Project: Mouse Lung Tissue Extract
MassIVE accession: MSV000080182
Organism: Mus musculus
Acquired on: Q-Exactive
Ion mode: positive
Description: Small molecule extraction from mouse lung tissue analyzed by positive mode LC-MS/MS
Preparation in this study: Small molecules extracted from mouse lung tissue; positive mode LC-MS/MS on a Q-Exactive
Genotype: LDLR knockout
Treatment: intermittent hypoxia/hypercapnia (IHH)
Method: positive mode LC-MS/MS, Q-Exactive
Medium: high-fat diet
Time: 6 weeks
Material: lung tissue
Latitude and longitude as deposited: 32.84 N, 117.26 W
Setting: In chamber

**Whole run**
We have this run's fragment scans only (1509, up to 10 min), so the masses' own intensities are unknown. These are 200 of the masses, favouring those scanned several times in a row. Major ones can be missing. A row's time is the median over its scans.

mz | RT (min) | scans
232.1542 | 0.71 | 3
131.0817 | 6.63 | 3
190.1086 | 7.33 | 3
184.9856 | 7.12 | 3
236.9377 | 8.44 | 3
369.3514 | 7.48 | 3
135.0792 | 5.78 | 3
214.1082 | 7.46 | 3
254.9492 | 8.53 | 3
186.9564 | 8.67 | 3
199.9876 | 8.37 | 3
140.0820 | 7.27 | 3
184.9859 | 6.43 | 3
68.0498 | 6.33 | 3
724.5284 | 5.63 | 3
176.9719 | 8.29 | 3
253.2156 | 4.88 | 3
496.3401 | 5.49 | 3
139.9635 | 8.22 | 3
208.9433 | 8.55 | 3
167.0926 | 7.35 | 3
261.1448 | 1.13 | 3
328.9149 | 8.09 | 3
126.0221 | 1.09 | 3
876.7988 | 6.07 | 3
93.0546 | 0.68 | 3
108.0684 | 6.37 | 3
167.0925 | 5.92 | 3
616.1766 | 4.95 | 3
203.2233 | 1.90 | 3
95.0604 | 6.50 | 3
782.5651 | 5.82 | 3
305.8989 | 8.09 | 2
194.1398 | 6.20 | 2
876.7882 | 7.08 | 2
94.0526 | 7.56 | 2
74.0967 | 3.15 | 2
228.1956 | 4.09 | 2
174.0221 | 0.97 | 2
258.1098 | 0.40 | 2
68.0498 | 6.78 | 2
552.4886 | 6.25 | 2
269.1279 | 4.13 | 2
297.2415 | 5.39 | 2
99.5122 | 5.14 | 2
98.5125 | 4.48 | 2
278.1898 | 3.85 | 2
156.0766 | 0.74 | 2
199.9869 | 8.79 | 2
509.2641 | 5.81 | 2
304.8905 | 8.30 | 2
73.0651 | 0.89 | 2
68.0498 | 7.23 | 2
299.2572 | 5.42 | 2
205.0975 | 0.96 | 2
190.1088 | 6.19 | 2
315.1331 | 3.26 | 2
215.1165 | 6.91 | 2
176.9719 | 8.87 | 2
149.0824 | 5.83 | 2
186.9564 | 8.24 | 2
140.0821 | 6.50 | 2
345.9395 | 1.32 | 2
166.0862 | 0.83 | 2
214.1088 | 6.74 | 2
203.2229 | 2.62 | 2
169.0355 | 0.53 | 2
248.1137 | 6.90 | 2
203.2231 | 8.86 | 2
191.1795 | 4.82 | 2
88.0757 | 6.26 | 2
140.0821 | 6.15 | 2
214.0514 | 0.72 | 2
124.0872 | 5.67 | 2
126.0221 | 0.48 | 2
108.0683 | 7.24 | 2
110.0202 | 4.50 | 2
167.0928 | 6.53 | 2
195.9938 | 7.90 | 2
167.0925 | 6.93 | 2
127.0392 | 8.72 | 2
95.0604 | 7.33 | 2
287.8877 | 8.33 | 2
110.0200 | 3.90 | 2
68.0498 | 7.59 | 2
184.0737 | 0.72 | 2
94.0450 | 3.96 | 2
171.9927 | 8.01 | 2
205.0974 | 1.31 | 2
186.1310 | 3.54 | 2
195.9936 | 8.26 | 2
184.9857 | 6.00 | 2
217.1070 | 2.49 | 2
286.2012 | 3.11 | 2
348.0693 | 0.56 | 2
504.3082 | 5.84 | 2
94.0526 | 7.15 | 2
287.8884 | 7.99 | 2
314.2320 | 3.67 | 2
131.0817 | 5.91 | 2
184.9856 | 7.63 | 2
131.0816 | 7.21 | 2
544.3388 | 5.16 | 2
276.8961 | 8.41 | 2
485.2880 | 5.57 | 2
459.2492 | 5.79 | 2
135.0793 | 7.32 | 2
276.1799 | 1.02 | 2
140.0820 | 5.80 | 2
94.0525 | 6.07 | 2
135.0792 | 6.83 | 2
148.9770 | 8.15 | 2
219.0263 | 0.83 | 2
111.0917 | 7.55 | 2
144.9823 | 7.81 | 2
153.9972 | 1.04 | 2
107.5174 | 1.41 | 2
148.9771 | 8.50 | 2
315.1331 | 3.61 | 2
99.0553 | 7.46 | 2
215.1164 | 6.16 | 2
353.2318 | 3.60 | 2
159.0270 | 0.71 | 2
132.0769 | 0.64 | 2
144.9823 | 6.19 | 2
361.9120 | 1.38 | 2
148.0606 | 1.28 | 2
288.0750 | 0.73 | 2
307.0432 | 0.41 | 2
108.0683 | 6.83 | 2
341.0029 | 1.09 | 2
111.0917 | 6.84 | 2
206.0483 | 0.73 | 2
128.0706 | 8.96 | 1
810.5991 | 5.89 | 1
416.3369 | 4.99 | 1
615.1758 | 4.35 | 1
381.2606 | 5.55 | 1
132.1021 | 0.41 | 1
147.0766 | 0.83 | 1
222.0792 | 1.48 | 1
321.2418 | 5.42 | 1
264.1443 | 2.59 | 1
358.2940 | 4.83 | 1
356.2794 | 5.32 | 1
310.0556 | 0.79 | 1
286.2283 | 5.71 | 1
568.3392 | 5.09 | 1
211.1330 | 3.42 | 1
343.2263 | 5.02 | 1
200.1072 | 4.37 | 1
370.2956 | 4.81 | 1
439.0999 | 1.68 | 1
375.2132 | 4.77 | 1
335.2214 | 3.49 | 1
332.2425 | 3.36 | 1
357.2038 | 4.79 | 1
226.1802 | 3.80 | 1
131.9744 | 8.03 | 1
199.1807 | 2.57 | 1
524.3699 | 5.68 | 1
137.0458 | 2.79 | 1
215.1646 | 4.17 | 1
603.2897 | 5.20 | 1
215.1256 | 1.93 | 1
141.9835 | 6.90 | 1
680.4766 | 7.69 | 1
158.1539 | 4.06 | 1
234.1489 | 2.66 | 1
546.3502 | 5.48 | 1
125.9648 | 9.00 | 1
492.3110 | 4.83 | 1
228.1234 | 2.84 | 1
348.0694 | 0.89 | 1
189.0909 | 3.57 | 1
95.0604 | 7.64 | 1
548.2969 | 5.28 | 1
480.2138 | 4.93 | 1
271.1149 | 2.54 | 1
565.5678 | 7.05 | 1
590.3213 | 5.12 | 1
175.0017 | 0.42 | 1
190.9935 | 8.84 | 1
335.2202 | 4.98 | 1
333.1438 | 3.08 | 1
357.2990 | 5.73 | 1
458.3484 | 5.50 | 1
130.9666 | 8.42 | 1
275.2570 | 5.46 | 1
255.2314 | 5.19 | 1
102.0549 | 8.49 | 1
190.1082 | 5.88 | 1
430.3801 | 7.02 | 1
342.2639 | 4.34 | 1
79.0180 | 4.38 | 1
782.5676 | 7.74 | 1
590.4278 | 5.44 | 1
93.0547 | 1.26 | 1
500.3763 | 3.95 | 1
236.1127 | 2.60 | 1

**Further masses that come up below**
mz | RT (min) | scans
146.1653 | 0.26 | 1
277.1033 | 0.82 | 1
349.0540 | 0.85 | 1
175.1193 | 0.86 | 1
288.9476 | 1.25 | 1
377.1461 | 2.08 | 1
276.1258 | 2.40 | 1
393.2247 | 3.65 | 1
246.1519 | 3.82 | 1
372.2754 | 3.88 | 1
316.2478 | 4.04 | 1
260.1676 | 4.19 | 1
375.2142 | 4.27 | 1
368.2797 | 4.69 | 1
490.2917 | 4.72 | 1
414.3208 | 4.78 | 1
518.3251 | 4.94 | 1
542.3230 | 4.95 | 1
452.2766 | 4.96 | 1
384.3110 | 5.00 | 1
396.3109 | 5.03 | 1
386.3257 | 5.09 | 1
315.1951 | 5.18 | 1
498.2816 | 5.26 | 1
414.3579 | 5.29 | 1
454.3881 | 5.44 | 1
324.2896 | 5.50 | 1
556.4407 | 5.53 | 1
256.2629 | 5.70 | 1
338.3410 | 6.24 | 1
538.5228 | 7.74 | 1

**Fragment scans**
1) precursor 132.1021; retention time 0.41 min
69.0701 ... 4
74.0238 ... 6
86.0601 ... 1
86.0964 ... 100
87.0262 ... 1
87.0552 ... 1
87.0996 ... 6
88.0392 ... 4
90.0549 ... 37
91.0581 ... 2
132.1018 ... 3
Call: [M+H]+ of C6H13NO2; a weak lead is Leucine, CC(C)CC(N)C(=O)O or something close to it. Class: Carboxylic acids and derivatives.
Assigned peaks: 74.0238: C2H4NO2+ loss of C4H10; 86.0964: C5H12N+ loss of CH2O2; 88.0392: C3H6NO2+ loss of C3H8; 90.0549: C3H8NO2+ loss of C3H6; 132.1018: precursor

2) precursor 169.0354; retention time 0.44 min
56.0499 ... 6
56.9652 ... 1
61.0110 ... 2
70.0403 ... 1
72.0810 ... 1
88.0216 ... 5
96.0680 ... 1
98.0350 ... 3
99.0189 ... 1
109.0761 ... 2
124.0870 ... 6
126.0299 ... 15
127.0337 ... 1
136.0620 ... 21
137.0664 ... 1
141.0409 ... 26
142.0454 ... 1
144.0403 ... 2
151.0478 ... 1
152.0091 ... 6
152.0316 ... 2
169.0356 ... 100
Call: Likely Uric acid, O=c1[nH]c(=O)c2[nH]c(O)nc2[nH]1 (C5H4N4O3, [M+H]+). Class: Imidazopyrimidines.
Assigned peaks: 98.0350: C3H4N3O+ loss of C2HNO2; 99.0189: C3H3N2O2+ loss of C2H2N2O; 126.0299: C4H4N3O2+ loss of HNCO; 141.0409: C4H5N4O2+ loss of CO; 169.0356: precursor
Possible structures for C5H4N4O3 [M+H]+ (probability): Uric acid, O=c1[nH]c(=O)c2[nH]c(O)nc2[nH]1 (84%); other (16%)

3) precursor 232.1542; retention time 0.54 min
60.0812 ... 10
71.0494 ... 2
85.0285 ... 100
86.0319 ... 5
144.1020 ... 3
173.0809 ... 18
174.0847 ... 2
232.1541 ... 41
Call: CAR 4:0, C11H21NO4, [M+H]+ (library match). Compound class: acylcarnitine.
Assigned peaks: 60.0812: C3H10N+; 71.0494: C4H7O+; 85.0285: C4H5O2+; 144.1020: C7H14NO2+ loss of C4H8O2; 173.0809: C8H13O4+ loss of C3H9N; 232.1541: precursor

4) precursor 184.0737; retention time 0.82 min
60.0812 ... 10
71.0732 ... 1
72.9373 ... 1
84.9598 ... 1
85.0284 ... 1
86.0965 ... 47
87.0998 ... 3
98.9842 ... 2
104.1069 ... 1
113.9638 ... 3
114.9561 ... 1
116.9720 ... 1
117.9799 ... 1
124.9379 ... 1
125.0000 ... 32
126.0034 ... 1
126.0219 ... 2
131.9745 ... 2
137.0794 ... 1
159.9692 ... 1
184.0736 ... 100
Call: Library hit: Phosphocholine; C5H15NO4P; [M]+; C[N+](C)(C)CCOP(=O)(O)O. Compound class: Organonitrogen compounds.
Assigned peaks: 60.0812: C3H10N+ protonated trimethylamine; 86.0965: C5H12N+ loss of H3PO4; 98.9842: H4O4P+ loss of C5H11N; 104.1069: C5H14NO+ choline; 125.0000: C2H6O4P+ loss of C3H9N; 184.0736: precursor

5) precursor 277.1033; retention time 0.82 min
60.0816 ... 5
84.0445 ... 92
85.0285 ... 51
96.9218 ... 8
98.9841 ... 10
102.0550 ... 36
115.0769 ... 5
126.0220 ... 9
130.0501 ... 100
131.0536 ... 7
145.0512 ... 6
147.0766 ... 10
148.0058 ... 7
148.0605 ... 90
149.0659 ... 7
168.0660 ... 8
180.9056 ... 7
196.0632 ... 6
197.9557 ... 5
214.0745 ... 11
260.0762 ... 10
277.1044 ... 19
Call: Neutral formula C10H16N2O7 ([M+H]+); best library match .gamma.-Glutamyl-L-glutamic Acid, SMILES NC(CCC(=O)NC(CCC(=O)O)C(=O)O)C(=O)O. Class: Organic acids and derivatives / Carboxylic acids and derivatives.
Assigned peaks: 84.0445: C4H6NO+; 85.0285: C4H5O2+; 102.0550: C4H8NO2+ (piece *CCC(N)C(=O)O); 130.0501: C5H8NO3+ (piece *C(=O)CCC(N)C(=O)O); 147.0766: C5H11N2O3+ (piece *NC(=O)CCC(N)C(=O)O); 148.0605: C5H10NO4+ (piece *NC(CCC(=O)O)C(=O)O); 168.0660: C8H10NO3+; 260.0762: C10H14NO7+ loss of NH3; 277.1044: precursor

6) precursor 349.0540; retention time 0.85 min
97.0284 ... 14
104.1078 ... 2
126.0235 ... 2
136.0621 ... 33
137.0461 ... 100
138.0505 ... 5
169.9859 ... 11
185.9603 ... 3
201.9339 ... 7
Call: Tentatively Inosine-5'-monophosphate, O=c1nc[nH]c2c1ncn2C1OC(COP(=O)(O)O)C(O)C1O (C10H13N4O8P, [M+H]+). Class: Purine nucleotides.
Assigned peaks: 97.0284: C5H5O2+; 136.0621: C7H8N2O+•; 137.0461: C5H5N4O+; 169.9859: C2H5NO6P+
Possible structures for C10H13N4O8P [M+H]+ (probability): Inosine-5'-monophosphate, O=c1nc[nH]c2c1ncn2C1OC(COP(=O)(O)O)C(O)C1O (67%); other (33%)

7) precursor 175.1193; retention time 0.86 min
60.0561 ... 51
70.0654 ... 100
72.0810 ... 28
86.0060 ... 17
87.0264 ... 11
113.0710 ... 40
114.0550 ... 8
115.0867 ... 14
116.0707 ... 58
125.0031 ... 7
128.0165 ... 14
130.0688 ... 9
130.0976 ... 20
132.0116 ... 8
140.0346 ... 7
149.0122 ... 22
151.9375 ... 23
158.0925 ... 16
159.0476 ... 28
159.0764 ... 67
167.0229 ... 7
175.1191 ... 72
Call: Likely Arginine, NC(N)=NCCCC(N)C(=O)O (C6H14N4O2, [M+H]+). Class: Carboxylic acids and derivatives.
Assigned peaks: 70.0654: C4H8N+; 72.0810: C4H10N+; 113.0710: C5H9N2O+ loss of CH6N2O; 114.0550: C5H8NO2+ loss of CH7N3; 115.0867: C5H11N2O+ loss of CH4N2O; 116.0707: C5H10NO2+ (piece *CCCC(N)C(=O)O); 130.0976: C5H12N3O+ loss of CH3NO; 158.0925: C6H12N3O2+ loss of NH3; 175.1191: precursor
Possible structures for C6H14N4O2 [M+H]+ (probability): Arginine, NC(N)=NCCCC(N)C(=O)O (88%); other (12%)

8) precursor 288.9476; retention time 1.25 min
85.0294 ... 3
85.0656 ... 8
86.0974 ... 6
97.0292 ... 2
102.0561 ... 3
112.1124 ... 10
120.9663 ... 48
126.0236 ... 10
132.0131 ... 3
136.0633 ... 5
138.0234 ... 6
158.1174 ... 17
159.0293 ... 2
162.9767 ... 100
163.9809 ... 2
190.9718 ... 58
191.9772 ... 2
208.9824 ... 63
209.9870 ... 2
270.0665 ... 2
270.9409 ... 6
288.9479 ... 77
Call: Likely 2,3-Bisphosphoglyceric acid, O=C(O)C(COP(=O)(O)O)OP(=O)(O)O (C3H8O10P2, [M+Na]+). This ion alone may not settle the call.
Assigned peaks: 162.9767: C2H5NaO5P+; 190.9718: C3H5NaO6P+ loss of H3PO4; 208.9824: C3H7NaO7P+ loss of HPO3; 288.9479: precursor

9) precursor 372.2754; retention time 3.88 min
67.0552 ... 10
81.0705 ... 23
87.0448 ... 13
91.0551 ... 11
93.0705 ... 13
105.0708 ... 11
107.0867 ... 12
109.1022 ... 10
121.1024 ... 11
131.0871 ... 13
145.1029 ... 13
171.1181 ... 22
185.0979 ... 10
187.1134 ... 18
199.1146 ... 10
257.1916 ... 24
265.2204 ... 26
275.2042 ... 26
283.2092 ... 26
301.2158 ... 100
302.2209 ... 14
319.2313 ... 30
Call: Tentative: dinoprost (C20H34O5, [M+NH4]+), CCCCCC(O)C=CC1C(O)CC(O)C1CC=CCCCC(=O)O, or a close isomer. Compound class: Lipids and lipid-like molecules / Fatty Acyls.
Assigned peaks: 67.0552: C5H7+; 81.0705: C6H9+; 91.0551: C7H7+; 93.0705: C7H9+; 105.0708: C8H9+; 107.0867: C8H11+; 121.1024: C9H13+; 171.1181: C13H15+; 257.1916: C18H25O+; 301.2158: C20H29O2+

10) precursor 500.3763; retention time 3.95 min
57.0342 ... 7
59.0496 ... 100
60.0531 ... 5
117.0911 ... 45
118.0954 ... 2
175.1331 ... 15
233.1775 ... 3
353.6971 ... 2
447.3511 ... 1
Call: Likely PPG (8), CC(O)COC(C)COC(C)COC(C)COC(C)COC(C)COC(C)COC(C)CO (C24H50O9, [M+NH4]+). Class: Organooxygen compounds.
Assigned peaks: 57.0342: C3H5O+; 59.0496: C3H7O+; 117.0911: C6H13O2+; 175.1331: C9H19O3+
Possible structures for C24H50O9 [M+NH4]+ (probability): PPG (8), CC(O)COC(C)COC(C)COC(C)COC(C)COC(C)COC(C)COC(C)CO (72%); CC(O)COC(C)COC(C)COC(C)COCC(C)OCC(C)OCC(C)OCC(C)O (6%); other (22%)

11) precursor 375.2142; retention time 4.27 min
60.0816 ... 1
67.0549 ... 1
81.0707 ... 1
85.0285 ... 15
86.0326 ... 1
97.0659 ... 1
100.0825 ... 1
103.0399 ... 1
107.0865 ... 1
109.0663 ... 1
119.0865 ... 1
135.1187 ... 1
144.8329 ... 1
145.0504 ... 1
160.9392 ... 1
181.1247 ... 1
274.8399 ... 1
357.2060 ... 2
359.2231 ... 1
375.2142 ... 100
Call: Tentatively Prostaglandin H2, CCCCCC(O)C=CC1C2CC(OO2)C1CC=CCCCC(=O)O (C20H32O5, [M+Na]+).
Assigned peaks: 81.0707: C6H9+; 85.0285: C4H5O2+; 97.0659: C6H9O+; 103.0399: C4H7O3+; 107.0865: C8H11+; 119.0865: C9H11+; 145.0504: C6H9O4+; 357.2060: C20H30NaO4+ loss of H2O; 375.2142: precursor
Possible structures for C20H32O5 [M+Na]+ (probability): Prostaglandin H2, CCCCCC(O)C=CC1C2CC(OO2)C1CC=CCCCC(=O)O (66%); other (34%)

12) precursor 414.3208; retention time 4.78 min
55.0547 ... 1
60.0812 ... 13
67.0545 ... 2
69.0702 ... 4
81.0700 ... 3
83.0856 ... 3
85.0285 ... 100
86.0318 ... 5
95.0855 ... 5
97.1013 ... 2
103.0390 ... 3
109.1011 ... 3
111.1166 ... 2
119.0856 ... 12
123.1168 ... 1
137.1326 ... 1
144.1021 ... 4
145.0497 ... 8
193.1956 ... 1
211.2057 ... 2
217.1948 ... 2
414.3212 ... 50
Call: Lipid: CAR 16:1;O (C23H43NO5, [M+H]+).
Assigned peaks: 60.0812: C3H10N+; 85.0285: C4H5O2+; 95.0855: C7H11+; 119.0856: C9H11+; 144.1021: C7H14NO2+; 145.0497: C6H9O4+; 414.3212: precursor

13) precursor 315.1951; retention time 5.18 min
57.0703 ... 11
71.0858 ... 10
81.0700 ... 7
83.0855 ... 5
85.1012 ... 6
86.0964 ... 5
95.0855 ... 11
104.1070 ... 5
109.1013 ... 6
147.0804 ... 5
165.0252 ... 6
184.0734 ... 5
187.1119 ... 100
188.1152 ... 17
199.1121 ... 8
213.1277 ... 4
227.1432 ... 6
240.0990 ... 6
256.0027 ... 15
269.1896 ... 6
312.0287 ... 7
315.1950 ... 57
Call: C20H26O3, [M+H]+: 1,4a-dimethyl-9-oxo-7-propan-2-yl-3,4,10,10a-tetrahydro-2H-phenanthrene-1-carboxylic acid or an isomer (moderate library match). CC(C)c1ccc2c(c1)C(=O)CC1C(C)(C(=O)O)CCCC21C. (Lipids and lipid-like molecules / Prenol lipids).
Assigned peaks: 147.0804: C10H11O+; 187.1119: C13H15O+; 199.1121: C14H15O+; 213.1277: C15H17O+; 227.1432: C16H19O+ loss of C4H8O2; 269.1896: C19H25O+ loss of CH2O2; 315.1950: precursor

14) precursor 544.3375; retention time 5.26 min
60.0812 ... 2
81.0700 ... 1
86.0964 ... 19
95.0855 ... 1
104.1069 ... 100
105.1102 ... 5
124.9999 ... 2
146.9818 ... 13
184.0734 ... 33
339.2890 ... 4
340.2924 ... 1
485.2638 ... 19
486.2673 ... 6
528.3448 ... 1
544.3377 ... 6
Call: [M+Na]+ of C26H52NO7P. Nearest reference: LPC 18:1; the fit is partial. The chain is known only by its carbons and double bonds. Compound class: lysophosphatidylcholine.
Assigned peaks: 81.0700: C6H9+; 86.0964: C5H12N+; 95.0855: C7H11+; 104.1069: C5H14NO+; 146.9818: C2H5NaO4P+; 485.2638: C23H43NaO7P+ loss of C3H9N; 544.3377: precursor

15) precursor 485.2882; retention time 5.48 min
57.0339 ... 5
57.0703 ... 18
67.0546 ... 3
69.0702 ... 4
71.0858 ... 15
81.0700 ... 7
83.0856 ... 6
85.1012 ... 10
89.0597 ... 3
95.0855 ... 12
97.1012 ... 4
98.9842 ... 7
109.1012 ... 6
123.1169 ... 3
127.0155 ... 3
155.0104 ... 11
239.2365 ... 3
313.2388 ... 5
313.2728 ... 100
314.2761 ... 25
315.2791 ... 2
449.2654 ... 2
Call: C22H45O9P, [M+H]+: LPG 16:0 or an isomer (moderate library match). The spectrum gives chain length, not branching or attachment site. Belongs to lysophosphatidylglycerol.
Assigned peaks: 109.1012: C8H13+; 155.0104: C3H8O5P+; 239.2365: C16H31O+; 313.2728: C19H37O3+; 449.2654: C22H42O7P+ loss of 2 H2O

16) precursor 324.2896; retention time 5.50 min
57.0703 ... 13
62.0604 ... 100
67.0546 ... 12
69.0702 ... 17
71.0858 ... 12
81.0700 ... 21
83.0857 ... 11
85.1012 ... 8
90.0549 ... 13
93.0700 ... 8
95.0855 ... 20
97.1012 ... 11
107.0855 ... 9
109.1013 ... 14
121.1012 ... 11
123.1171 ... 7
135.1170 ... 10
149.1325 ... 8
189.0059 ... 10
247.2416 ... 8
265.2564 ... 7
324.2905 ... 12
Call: Fragments are those of a N-acylethanolamine. Mass fits NAE 18:2, C20H37NO2, as [M+H]+. The chain is known only by its carbons and double bonds.
Assigned peaks: 57.0703: C4H9+; 62.0604: C2H8NO+; 67.0546: C5H7+; 69.0702: C5H9+; 71.0858: C5H11+; 81.0700: C6H9+; 83.0857: C6H11+; 85.1012: C6H13+; 90.0549: C3H8NO2+; 93.0700: C7H9+; 95.0855: C7H11+; 97.1012: C7H13+; 107.0855: C8H11+; 109.1013: C8H13+; 121.1012: C9H13+; 123.1171: C9H15+; 135.1170: C10H15+; 149.1325: C11H17+; 247.2416: C18H31+ loss of C2H7NO2; 324.2905: precursor

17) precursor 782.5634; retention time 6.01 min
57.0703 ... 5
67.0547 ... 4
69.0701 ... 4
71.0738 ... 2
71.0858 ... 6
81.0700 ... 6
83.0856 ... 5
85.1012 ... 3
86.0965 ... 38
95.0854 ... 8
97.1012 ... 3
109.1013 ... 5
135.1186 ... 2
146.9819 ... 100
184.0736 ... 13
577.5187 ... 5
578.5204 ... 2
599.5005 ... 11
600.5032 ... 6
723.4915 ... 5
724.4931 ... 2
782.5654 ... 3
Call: [M+Na]+ of PC 34:1, C42H82NO8P.
Assigned peaks: 57.0703: C4H9+; 69.0701: C5H9+; 71.0858: C5H11+; 81.0700: C6H9+; 83.0856: C6H11+; 86.0965: C5H12N+; 95.0854: C7H11+; 109.1013: C8H13+; 146.9819: C2H5NaO4P+; 723.4915: C39H73NaO8P+ loss of C3H9N; 782.5654: precursor

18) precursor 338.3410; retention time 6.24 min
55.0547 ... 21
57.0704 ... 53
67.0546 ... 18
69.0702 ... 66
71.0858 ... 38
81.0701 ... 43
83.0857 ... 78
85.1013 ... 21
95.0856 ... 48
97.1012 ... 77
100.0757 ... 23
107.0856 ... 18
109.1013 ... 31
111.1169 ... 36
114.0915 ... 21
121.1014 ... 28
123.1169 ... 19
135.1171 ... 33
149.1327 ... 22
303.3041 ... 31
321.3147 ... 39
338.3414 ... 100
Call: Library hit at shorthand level: FA 22:1 amide | C22H43NO | [M+H]+. The chain is known only by its carbons and double bonds. (fatty acid amide).
Assigned peaks: 55.0547: C4H7+; 57.0704: C4H9+; 67.0546: C5H7+; 69.0702: C5H9+; 71.0858: C5H11+; 81.0701: C6H9+; 83.0857: C6H11+; 85.1013: C6H13+; 95.0856: C7H11+; 97.1012: C7H13+; 100.0757: C5H10NO+; 107.0856: C8H11+; 109.1013: C8H13+; 111.1169: C8H15+; 114.0915: C6H12NO+; 121.1014: C9H13+; 123.1169: C9H15+; 135.1171: C10H15+; 149.1327: C11H17+; 303.3041: C22H39+ loss of H2O + NH3; 321.3147: C22H41O+ loss of NH3; 338.3414: precursor

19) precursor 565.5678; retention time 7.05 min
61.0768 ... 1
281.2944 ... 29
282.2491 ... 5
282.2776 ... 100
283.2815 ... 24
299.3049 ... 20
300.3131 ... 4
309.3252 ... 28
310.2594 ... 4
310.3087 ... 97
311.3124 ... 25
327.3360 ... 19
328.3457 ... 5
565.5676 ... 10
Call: [M+H]+ of C36H72N2O2; probably N-[2-(hexadecanoylamino)ethyl]octadecanamide, CCCCCCCCCCCCCCCCCC(=O)NCCNC(=O)CCCCCCCCCCCCCCC or a near isomer. Class: Fatty Acyls.
Assigned peaks: 281.2944: C18H37N2+; 282.2776: C18H36NO+; 299.3049: C18H39N2O+; 309.3252: C20H41N2+; 310.3087: C20H40NO+; 327.3360: C20H43N2O+; 565.5676: precursor

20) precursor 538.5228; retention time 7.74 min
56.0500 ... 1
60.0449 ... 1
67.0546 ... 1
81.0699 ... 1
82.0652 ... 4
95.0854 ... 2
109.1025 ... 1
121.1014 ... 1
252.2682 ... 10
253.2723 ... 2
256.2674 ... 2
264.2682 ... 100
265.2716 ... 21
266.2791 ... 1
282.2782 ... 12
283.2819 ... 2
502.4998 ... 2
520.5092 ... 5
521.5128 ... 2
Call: C34H67NO3, seen as [M+H]+: Cer 18:1;O2/16:0. Double-bond positions are not determined. Compound class: ceramide.
Assigned peaks: 81.0699: C6H9+; 82.0652: C5H8N+; 121.1014: C9H13+; 252.2682: C17H34N+; 264.2682: C18H34N+; 282.2782: C18H36NO+; 502.4998: C34H64NO+ loss of 2 H2O; 520.5092: C34H66NO2+ loss of H2O

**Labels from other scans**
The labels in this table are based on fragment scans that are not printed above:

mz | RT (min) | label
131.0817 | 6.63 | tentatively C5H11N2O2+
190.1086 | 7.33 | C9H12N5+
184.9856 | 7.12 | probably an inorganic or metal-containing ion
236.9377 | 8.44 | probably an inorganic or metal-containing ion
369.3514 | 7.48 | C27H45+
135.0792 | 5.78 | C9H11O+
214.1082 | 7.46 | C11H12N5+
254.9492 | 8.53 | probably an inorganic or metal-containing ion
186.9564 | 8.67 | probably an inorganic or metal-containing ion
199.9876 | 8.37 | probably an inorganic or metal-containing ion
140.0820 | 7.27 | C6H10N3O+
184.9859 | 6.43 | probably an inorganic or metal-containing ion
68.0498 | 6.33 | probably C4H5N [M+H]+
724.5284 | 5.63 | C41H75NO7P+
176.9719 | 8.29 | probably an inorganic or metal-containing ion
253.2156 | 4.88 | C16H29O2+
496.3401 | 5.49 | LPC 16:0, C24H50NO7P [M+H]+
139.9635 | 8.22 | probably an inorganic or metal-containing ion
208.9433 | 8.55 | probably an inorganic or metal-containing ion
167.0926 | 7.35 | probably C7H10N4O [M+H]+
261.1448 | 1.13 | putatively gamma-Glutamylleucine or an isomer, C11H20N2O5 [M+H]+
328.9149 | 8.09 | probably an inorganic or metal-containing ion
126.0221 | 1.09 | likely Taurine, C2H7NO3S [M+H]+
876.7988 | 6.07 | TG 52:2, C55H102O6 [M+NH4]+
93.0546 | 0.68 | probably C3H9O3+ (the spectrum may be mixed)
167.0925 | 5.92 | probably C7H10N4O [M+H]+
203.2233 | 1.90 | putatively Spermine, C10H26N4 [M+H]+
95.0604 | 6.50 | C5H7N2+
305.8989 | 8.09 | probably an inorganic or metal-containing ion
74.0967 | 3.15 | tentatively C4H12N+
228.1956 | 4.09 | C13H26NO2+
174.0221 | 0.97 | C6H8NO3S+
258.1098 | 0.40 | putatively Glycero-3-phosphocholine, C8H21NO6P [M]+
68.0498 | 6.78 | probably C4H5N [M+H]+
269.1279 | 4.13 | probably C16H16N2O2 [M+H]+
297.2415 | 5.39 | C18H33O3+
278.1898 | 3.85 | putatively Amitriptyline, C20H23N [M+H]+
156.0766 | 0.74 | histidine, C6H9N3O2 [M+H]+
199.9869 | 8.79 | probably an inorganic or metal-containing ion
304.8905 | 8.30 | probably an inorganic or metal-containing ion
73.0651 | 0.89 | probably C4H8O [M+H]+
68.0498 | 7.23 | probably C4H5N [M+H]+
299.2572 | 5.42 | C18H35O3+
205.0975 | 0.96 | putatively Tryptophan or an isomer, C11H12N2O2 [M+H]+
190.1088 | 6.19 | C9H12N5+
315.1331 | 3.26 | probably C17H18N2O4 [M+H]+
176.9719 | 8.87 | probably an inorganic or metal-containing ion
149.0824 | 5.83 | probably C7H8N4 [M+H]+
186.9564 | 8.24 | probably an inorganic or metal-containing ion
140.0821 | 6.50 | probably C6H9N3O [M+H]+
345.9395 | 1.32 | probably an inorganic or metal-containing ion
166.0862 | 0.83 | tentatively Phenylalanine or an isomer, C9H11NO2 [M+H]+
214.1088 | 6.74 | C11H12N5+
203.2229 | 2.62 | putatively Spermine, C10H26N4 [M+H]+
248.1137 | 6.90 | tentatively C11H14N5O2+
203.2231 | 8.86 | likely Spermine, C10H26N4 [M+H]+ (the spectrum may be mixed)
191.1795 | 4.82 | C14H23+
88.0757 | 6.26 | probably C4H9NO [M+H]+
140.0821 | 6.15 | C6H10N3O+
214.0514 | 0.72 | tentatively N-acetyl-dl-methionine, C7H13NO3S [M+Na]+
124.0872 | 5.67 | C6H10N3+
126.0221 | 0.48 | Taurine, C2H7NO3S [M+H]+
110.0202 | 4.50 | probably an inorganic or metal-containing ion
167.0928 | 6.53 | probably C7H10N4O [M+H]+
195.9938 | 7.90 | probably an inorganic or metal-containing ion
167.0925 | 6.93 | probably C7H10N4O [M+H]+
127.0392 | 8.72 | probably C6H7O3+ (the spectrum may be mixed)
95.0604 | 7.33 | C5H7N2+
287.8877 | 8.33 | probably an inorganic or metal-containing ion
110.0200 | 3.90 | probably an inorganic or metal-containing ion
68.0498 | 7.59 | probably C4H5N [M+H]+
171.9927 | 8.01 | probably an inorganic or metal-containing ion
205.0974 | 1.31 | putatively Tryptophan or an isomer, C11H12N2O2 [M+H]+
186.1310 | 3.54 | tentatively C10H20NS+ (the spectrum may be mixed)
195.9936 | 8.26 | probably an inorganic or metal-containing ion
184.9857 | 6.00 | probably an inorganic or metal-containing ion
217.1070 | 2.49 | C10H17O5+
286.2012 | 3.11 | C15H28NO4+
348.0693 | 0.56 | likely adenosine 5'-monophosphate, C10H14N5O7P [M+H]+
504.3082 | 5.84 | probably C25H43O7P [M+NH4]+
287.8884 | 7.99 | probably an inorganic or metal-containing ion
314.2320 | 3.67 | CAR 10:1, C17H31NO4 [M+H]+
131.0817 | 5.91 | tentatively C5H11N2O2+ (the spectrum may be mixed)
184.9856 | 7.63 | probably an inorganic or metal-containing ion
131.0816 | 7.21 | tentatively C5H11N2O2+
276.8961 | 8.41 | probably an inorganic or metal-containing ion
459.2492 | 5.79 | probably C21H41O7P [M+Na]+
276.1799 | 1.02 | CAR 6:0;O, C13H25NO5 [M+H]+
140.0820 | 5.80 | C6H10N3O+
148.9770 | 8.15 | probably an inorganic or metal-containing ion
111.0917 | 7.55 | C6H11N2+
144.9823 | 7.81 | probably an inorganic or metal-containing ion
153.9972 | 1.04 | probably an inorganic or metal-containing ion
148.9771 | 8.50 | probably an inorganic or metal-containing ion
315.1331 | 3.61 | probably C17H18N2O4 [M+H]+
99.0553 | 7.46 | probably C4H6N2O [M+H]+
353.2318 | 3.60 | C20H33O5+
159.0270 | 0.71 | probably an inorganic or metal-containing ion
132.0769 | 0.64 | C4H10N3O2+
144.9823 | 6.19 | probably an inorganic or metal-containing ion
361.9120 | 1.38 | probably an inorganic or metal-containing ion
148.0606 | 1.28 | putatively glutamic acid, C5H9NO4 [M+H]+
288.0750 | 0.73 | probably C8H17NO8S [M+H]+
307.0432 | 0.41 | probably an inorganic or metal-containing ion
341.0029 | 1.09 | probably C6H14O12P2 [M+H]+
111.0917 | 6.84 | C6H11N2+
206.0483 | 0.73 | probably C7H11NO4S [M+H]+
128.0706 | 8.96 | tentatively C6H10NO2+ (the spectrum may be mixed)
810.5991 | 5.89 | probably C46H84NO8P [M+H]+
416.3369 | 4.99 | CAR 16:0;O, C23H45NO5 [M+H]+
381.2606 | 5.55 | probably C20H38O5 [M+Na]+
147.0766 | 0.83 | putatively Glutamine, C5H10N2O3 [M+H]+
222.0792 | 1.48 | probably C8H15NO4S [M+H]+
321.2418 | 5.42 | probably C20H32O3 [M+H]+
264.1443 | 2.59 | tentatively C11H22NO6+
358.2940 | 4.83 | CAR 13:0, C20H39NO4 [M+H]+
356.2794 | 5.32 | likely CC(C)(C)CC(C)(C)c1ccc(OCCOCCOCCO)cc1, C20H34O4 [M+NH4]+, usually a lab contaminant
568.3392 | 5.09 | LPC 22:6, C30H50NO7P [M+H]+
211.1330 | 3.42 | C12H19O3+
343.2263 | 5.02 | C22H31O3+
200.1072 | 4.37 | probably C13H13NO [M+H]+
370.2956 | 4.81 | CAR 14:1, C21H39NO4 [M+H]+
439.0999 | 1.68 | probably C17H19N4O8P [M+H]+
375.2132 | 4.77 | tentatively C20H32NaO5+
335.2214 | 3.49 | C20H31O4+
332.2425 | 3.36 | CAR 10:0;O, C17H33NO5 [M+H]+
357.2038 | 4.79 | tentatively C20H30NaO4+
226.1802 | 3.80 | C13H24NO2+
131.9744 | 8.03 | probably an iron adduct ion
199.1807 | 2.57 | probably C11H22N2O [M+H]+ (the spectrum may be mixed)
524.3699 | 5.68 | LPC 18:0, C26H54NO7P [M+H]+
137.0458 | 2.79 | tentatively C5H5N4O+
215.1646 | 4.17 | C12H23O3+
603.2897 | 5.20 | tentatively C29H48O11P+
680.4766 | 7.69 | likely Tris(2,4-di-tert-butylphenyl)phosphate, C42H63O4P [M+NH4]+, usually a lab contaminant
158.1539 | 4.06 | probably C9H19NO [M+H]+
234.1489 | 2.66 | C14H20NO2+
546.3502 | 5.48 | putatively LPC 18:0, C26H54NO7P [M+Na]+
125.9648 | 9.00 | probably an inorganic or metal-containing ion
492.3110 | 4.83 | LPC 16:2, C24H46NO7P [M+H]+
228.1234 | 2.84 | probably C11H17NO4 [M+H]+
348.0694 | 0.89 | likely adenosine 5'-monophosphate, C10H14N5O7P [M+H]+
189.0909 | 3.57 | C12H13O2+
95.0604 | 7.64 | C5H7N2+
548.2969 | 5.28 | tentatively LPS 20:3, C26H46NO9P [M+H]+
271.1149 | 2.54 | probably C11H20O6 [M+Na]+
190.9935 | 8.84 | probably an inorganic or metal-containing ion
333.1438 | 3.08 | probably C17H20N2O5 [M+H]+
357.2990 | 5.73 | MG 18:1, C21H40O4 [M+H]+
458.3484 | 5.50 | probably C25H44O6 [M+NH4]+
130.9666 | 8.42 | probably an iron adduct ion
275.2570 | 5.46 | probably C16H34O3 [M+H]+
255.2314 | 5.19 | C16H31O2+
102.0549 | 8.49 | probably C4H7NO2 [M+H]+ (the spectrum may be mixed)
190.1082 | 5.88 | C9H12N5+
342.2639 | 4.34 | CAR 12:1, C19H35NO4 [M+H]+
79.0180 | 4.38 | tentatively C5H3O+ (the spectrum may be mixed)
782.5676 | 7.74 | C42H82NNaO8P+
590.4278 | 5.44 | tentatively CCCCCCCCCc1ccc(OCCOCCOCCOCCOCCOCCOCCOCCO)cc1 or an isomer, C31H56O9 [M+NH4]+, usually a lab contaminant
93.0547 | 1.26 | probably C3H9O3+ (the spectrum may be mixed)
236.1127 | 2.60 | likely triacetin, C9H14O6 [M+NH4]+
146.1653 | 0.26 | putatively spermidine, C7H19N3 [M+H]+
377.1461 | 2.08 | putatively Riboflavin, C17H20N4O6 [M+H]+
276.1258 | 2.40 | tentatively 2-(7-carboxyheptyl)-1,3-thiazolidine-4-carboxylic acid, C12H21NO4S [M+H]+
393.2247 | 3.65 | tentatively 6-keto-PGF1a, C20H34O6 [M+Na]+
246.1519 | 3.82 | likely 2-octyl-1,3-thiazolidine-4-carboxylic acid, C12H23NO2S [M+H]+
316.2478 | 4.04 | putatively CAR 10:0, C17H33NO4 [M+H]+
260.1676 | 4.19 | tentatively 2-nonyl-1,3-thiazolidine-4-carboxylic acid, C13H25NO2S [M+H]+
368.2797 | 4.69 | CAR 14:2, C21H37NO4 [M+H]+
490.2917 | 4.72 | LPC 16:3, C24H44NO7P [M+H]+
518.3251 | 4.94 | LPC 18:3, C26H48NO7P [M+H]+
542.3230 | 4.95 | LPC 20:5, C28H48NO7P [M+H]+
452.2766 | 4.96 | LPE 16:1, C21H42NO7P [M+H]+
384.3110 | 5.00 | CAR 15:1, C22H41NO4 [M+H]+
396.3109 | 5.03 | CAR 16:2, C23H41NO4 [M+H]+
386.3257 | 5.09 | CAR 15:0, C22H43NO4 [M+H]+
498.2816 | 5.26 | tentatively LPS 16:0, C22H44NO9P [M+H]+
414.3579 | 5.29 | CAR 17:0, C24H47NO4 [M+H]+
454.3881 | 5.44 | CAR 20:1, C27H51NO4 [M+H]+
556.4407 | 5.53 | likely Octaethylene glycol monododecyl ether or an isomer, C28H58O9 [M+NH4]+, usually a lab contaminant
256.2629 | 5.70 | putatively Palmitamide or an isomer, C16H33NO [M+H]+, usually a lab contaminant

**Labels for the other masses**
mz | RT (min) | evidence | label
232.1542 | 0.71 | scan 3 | putatively CAR 4:0, C11H21NO4 [M+H]+
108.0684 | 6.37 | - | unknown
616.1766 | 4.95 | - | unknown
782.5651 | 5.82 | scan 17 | PC 34:1, C42H82NO8P [M+Na]+
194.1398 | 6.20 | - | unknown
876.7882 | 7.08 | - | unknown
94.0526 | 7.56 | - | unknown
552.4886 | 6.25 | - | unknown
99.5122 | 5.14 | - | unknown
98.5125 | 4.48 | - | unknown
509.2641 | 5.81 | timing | probably [M+Na]+ of the molecule that gives 504.3082 (C25H43O7P)
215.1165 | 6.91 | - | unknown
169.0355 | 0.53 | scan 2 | likely Uric acid, C5H4N4O3 [M+H]+
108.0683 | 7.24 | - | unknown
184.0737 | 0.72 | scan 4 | putatively Phosphocholine, C5H15NO4P [M]+
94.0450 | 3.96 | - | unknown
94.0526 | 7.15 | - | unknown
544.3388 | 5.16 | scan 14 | tentatively LPC 18:1 or an isomer, C26H52NO7P [M+Na]+
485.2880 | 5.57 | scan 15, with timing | tentatively LPG 16:0 or an isomer, C22H45O9P [M+H]+, though it may just be [M+2Na-H]+ of the molecule that gives 458.3484 (C25H44O6)
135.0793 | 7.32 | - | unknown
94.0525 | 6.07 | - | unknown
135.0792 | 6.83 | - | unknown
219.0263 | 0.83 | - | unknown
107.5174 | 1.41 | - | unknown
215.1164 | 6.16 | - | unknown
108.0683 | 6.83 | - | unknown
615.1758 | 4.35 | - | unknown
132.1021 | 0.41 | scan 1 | tentatively Leucine or an isomer, C6H13NO2 [M+H]+
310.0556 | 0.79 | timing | probably [M+Na]+ of the molecule that gives 288.0750 (C8H17NO8S)
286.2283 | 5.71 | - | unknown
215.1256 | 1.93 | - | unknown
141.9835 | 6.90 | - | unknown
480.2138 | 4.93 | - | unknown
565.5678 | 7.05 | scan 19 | likely N-[2-(hexadecanoylamino)ethyl]octadecanamide or an isomer, C36H72N2O2 [M+H]+, usually a lab contaminant
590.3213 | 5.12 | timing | probably [M+Na]+ of the molecule that gives 568.3392 (LPC 22:6)
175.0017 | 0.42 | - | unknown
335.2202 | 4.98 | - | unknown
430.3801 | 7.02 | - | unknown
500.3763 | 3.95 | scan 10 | likely PPG (8), C24H50O9 [M+NH4]+, usually a lab contaminant
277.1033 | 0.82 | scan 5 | putatively .gamma.-Glutamyl-L-glutamic Acid, C10H16N2O7 [M+H]+
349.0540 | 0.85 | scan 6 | tentatively Inosine-5'-monophosphate, C10H13N4O8P [M+H]+
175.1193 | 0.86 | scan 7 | likely Arginine, C6H14N4O2 [M+H]+
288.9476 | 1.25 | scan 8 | likely 2,3-Bisphosphoglyceric acid, C3H8O10P2 [M+Na]+
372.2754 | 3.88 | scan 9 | tentatively dinoprost or an isomer, C20H34O5 [M+NH4]+
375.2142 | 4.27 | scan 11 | tentatively Prostaglandin H2, C20H32O5 [M+Na]+
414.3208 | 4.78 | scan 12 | CAR 16:1;O, C23H43NO5 [M+H]+
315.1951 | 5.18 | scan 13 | tentatively 1,4a-dimethyl-9-oxo-7-propan-2-yl-3,4,10,10a-tetrahydro-2H-phenanthrene-1-carboxylic acid or an isomer, C20H26O3 [M+H]+
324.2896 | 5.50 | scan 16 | NAE 18:2, C20H37NO2 [M+H]+
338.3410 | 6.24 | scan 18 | putatively FA 22:1 amide, C22H43NO [M+H]+, usually a lab contaminant
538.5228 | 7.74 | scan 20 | putatively Cer 18:1;O2/16:0, C34H67NO3 [M+H]+

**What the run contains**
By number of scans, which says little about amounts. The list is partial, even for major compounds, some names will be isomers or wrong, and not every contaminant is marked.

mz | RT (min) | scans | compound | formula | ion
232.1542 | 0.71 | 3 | putatively CAR 4:0 | C11H21NO4 | [M+H]+
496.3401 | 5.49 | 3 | LPC 16:0 | C24H50NO7P | [M+H]+
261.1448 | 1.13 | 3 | putatively gamma-Glutamylleucine or an isomer | C11H20N2O5 | [M+H]+
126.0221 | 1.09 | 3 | likely Taurine | C2H7NO3S | [M+H]+
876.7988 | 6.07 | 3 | TG 52:2 | C55H102O6 | [M+NH4]+
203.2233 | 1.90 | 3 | putatively Spermine | C10H26N4 | [M+H]+
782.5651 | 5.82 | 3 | PC 34:1 | C42H82NO8P | [M+Na]+
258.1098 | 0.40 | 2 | putatively Glycero-3-phosphocholine | C8H21NO6P | [M]+
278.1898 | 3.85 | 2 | putatively Amitriptyline | C20H23N | [M+H]+
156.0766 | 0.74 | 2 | histidine | C6H9N3O2 | [M+H]+
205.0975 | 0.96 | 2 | putatively Tryptophan or an isomer | C11H12N2O2 | [M+H]+
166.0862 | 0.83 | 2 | tentatively Phenylalanine or an isomer | C9H11NO2 | [M+H]+
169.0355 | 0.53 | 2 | likely Uric acid | C5H4N4O3 | [M+H]+
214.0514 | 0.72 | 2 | tentatively N-acetyl-dl-methionine | C7H13NO3S | [M+Na]+
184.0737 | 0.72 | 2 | putatively Phosphocholine | C5H15NO4P | [M]+
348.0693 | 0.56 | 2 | likely adenosine 5'-monophosphate | C10H14N5O7P | [M+H]+
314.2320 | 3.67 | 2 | CAR 10:1 | C17H31NO4 | [M+H]+
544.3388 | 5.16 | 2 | tentatively LPC 18:1 or an isomer | C26H52NO7P | [M+Na]+
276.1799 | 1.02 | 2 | CAR 6:0;O | C13H25NO5 | [M+H]+
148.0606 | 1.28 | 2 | putatively glutamic acid | C5H9NO4 | [M+H]+
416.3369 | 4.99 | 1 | CAR 16:0;O | C23H45NO5 | [M+H]+
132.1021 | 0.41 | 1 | tentatively Leucine or an isomer | C6H13NO2 | [M+H]+
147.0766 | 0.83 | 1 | putatively Glutamine | C5H10N2O3 | [M+H]+
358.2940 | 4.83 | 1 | CAR 13:0 | C20H39NO4 | [M+H]+
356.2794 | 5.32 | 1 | likely CC(C)(C)CC(C)(C)c1ccc(OCCOCCOCCO)cc1, usually a lab contaminant | C20H34O4 | [M+NH4]+
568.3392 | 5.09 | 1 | LPC 22:6 | C30H50NO7P | [M+H]+
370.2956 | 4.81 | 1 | CAR 14:1 | C21H39NO4 | [M+H]+
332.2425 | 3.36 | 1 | CAR 10:0;O | C17H33NO5 | [M+H]+
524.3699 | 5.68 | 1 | LPC 18:0 | C26H54NO7P | [M+H]+
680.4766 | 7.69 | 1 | likely Tris(2,4-di-tert-butylphenyl)phosphate, usually a lab contaminant | C42H63O4P | [M+NH4]+
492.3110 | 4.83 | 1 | LPC 16:2 | C24H46NO7P | [M+H]+
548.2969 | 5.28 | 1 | tentatively LPS 20:3 | C26H46NO9P | [M+H]+
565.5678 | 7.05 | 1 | likely N-[2-(hexadecanoylamino)ethyl]octadecanamide or an isomer, usually a lab contaminant | C36H72N2O2 | [M+H]+
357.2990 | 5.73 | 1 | MG 18:1 | C21H40O4 | [M+H]+
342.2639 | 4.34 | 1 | CAR 12:1 | C19H35NO4 | [M+H]+
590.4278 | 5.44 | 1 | tentatively CCCCCCCCCc1ccc(OCCOCCOCCOCCOCCOCCOCCOCCO)cc1 or an isomer, usually a lab contaminant | C31H56O9 | [M+NH4]+
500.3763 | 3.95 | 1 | likely PPG (8), usually a lab contaminant | C24H50O9 | [M+NH4]+
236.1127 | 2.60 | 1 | likely triacetin | C9H14O6 | [M+NH4]+
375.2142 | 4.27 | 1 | tentatively Prostaglandin H2 | C20H32O5 | [M+Na]+
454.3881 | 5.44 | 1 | CAR 20:1 | C27H51NO4 | [M+H]+
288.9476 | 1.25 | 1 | likely 2,3-Bisphosphoglyceric acid | C3H8O10P2 | [M+Na]+
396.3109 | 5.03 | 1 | CAR 16:2 | C23H41NO4 | [M+H]+
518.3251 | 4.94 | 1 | LPC 18:3 | C26H48NO7P | [M+H]+
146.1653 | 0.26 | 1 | putatively spermidine | C7H19N3 | [M+H]+
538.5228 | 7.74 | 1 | putatively Cer 18:1;O2/16:0 | C34H67NO3 | [M+H]+
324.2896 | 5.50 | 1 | NAE 18:2 | C20H37NO2 | [M+H]+
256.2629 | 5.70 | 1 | putatively Palmitamide or an isomer, usually a lab contaminant | C16H33NO | [M+H]+
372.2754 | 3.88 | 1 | tentatively dinoprost or an isomer | C20H34O5 | [M+NH4]+
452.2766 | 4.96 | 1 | LPE 16:1 | C21H42NO7P | [M+H]+
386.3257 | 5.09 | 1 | CAR 15:0 | C22H43NO4 | [M+H]+
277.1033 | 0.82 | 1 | putatively .gamma.-Glutamyl-L-glutamic Acid | C10H16N2O7 | [M+H]+
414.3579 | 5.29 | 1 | CAR 17:0 | C24H47NO4 | [M+H]+
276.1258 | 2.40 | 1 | tentatively 2-(7-carboxyheptyl)-1,3-thiazolidine-4-carboxylic acid | C12H21NO4S | [M+H]+
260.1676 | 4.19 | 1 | tentatively 2-nonyl-1,3-thiazolidine-4-carboxylic acid | C13H25NO2S | [M+H]+
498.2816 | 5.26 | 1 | tentatively LPS 16:0 | C22H44NO9P | [M+H]+
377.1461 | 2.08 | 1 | putatively Riboflavin | C17H20N4O6 | [M+H]+
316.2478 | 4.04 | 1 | putatively CAR 10:0 | C17H33NO4 | [M+H]+
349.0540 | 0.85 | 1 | tentatively Inosine-5'-monophosphate | C10H13N4O8P | [M+H]+
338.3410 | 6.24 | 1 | putatively FA 22:1 amide, usually a lab contaminant | C22H43NO | [M+H]+
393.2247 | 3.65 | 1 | tentatively 6-keto-PGF1a | C20H34O6 | [M+Na]+
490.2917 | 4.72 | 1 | LPC 16:3 | C24H44NO7P | [M+H]+
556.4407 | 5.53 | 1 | likely Octaethylene glycol monododecyl ether or an isomer, usually a lab contaminant | C28H58O9 | [M+NH4]+
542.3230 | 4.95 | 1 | LPC 20:5 | C28H48NO7P | [M+H]+
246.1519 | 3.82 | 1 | likely 2-octyl-1,3-thiazolidine-4-carboxylic acid | C12H23NO2S | [M+H]+
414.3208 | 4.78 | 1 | CAR 16:1;O | C23H43NO5 | [M+H]+
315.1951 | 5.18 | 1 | tentatively 1,4a-dimethyl-9-oxo-7-propan-2-yl-3,4,10,10a-tetrahydro-2H-phenanthrene-1-carboxylic acid or an isomer | C20H26O3 | [M+H]+
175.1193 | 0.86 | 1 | likely Arginine | C6H14N4O2 | [M+H]+
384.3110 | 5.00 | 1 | CAR 15:1 | C22H41NO4 | [M+H]+
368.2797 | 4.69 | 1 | CAR 14:2 | C21H37NO4 | [M+H]+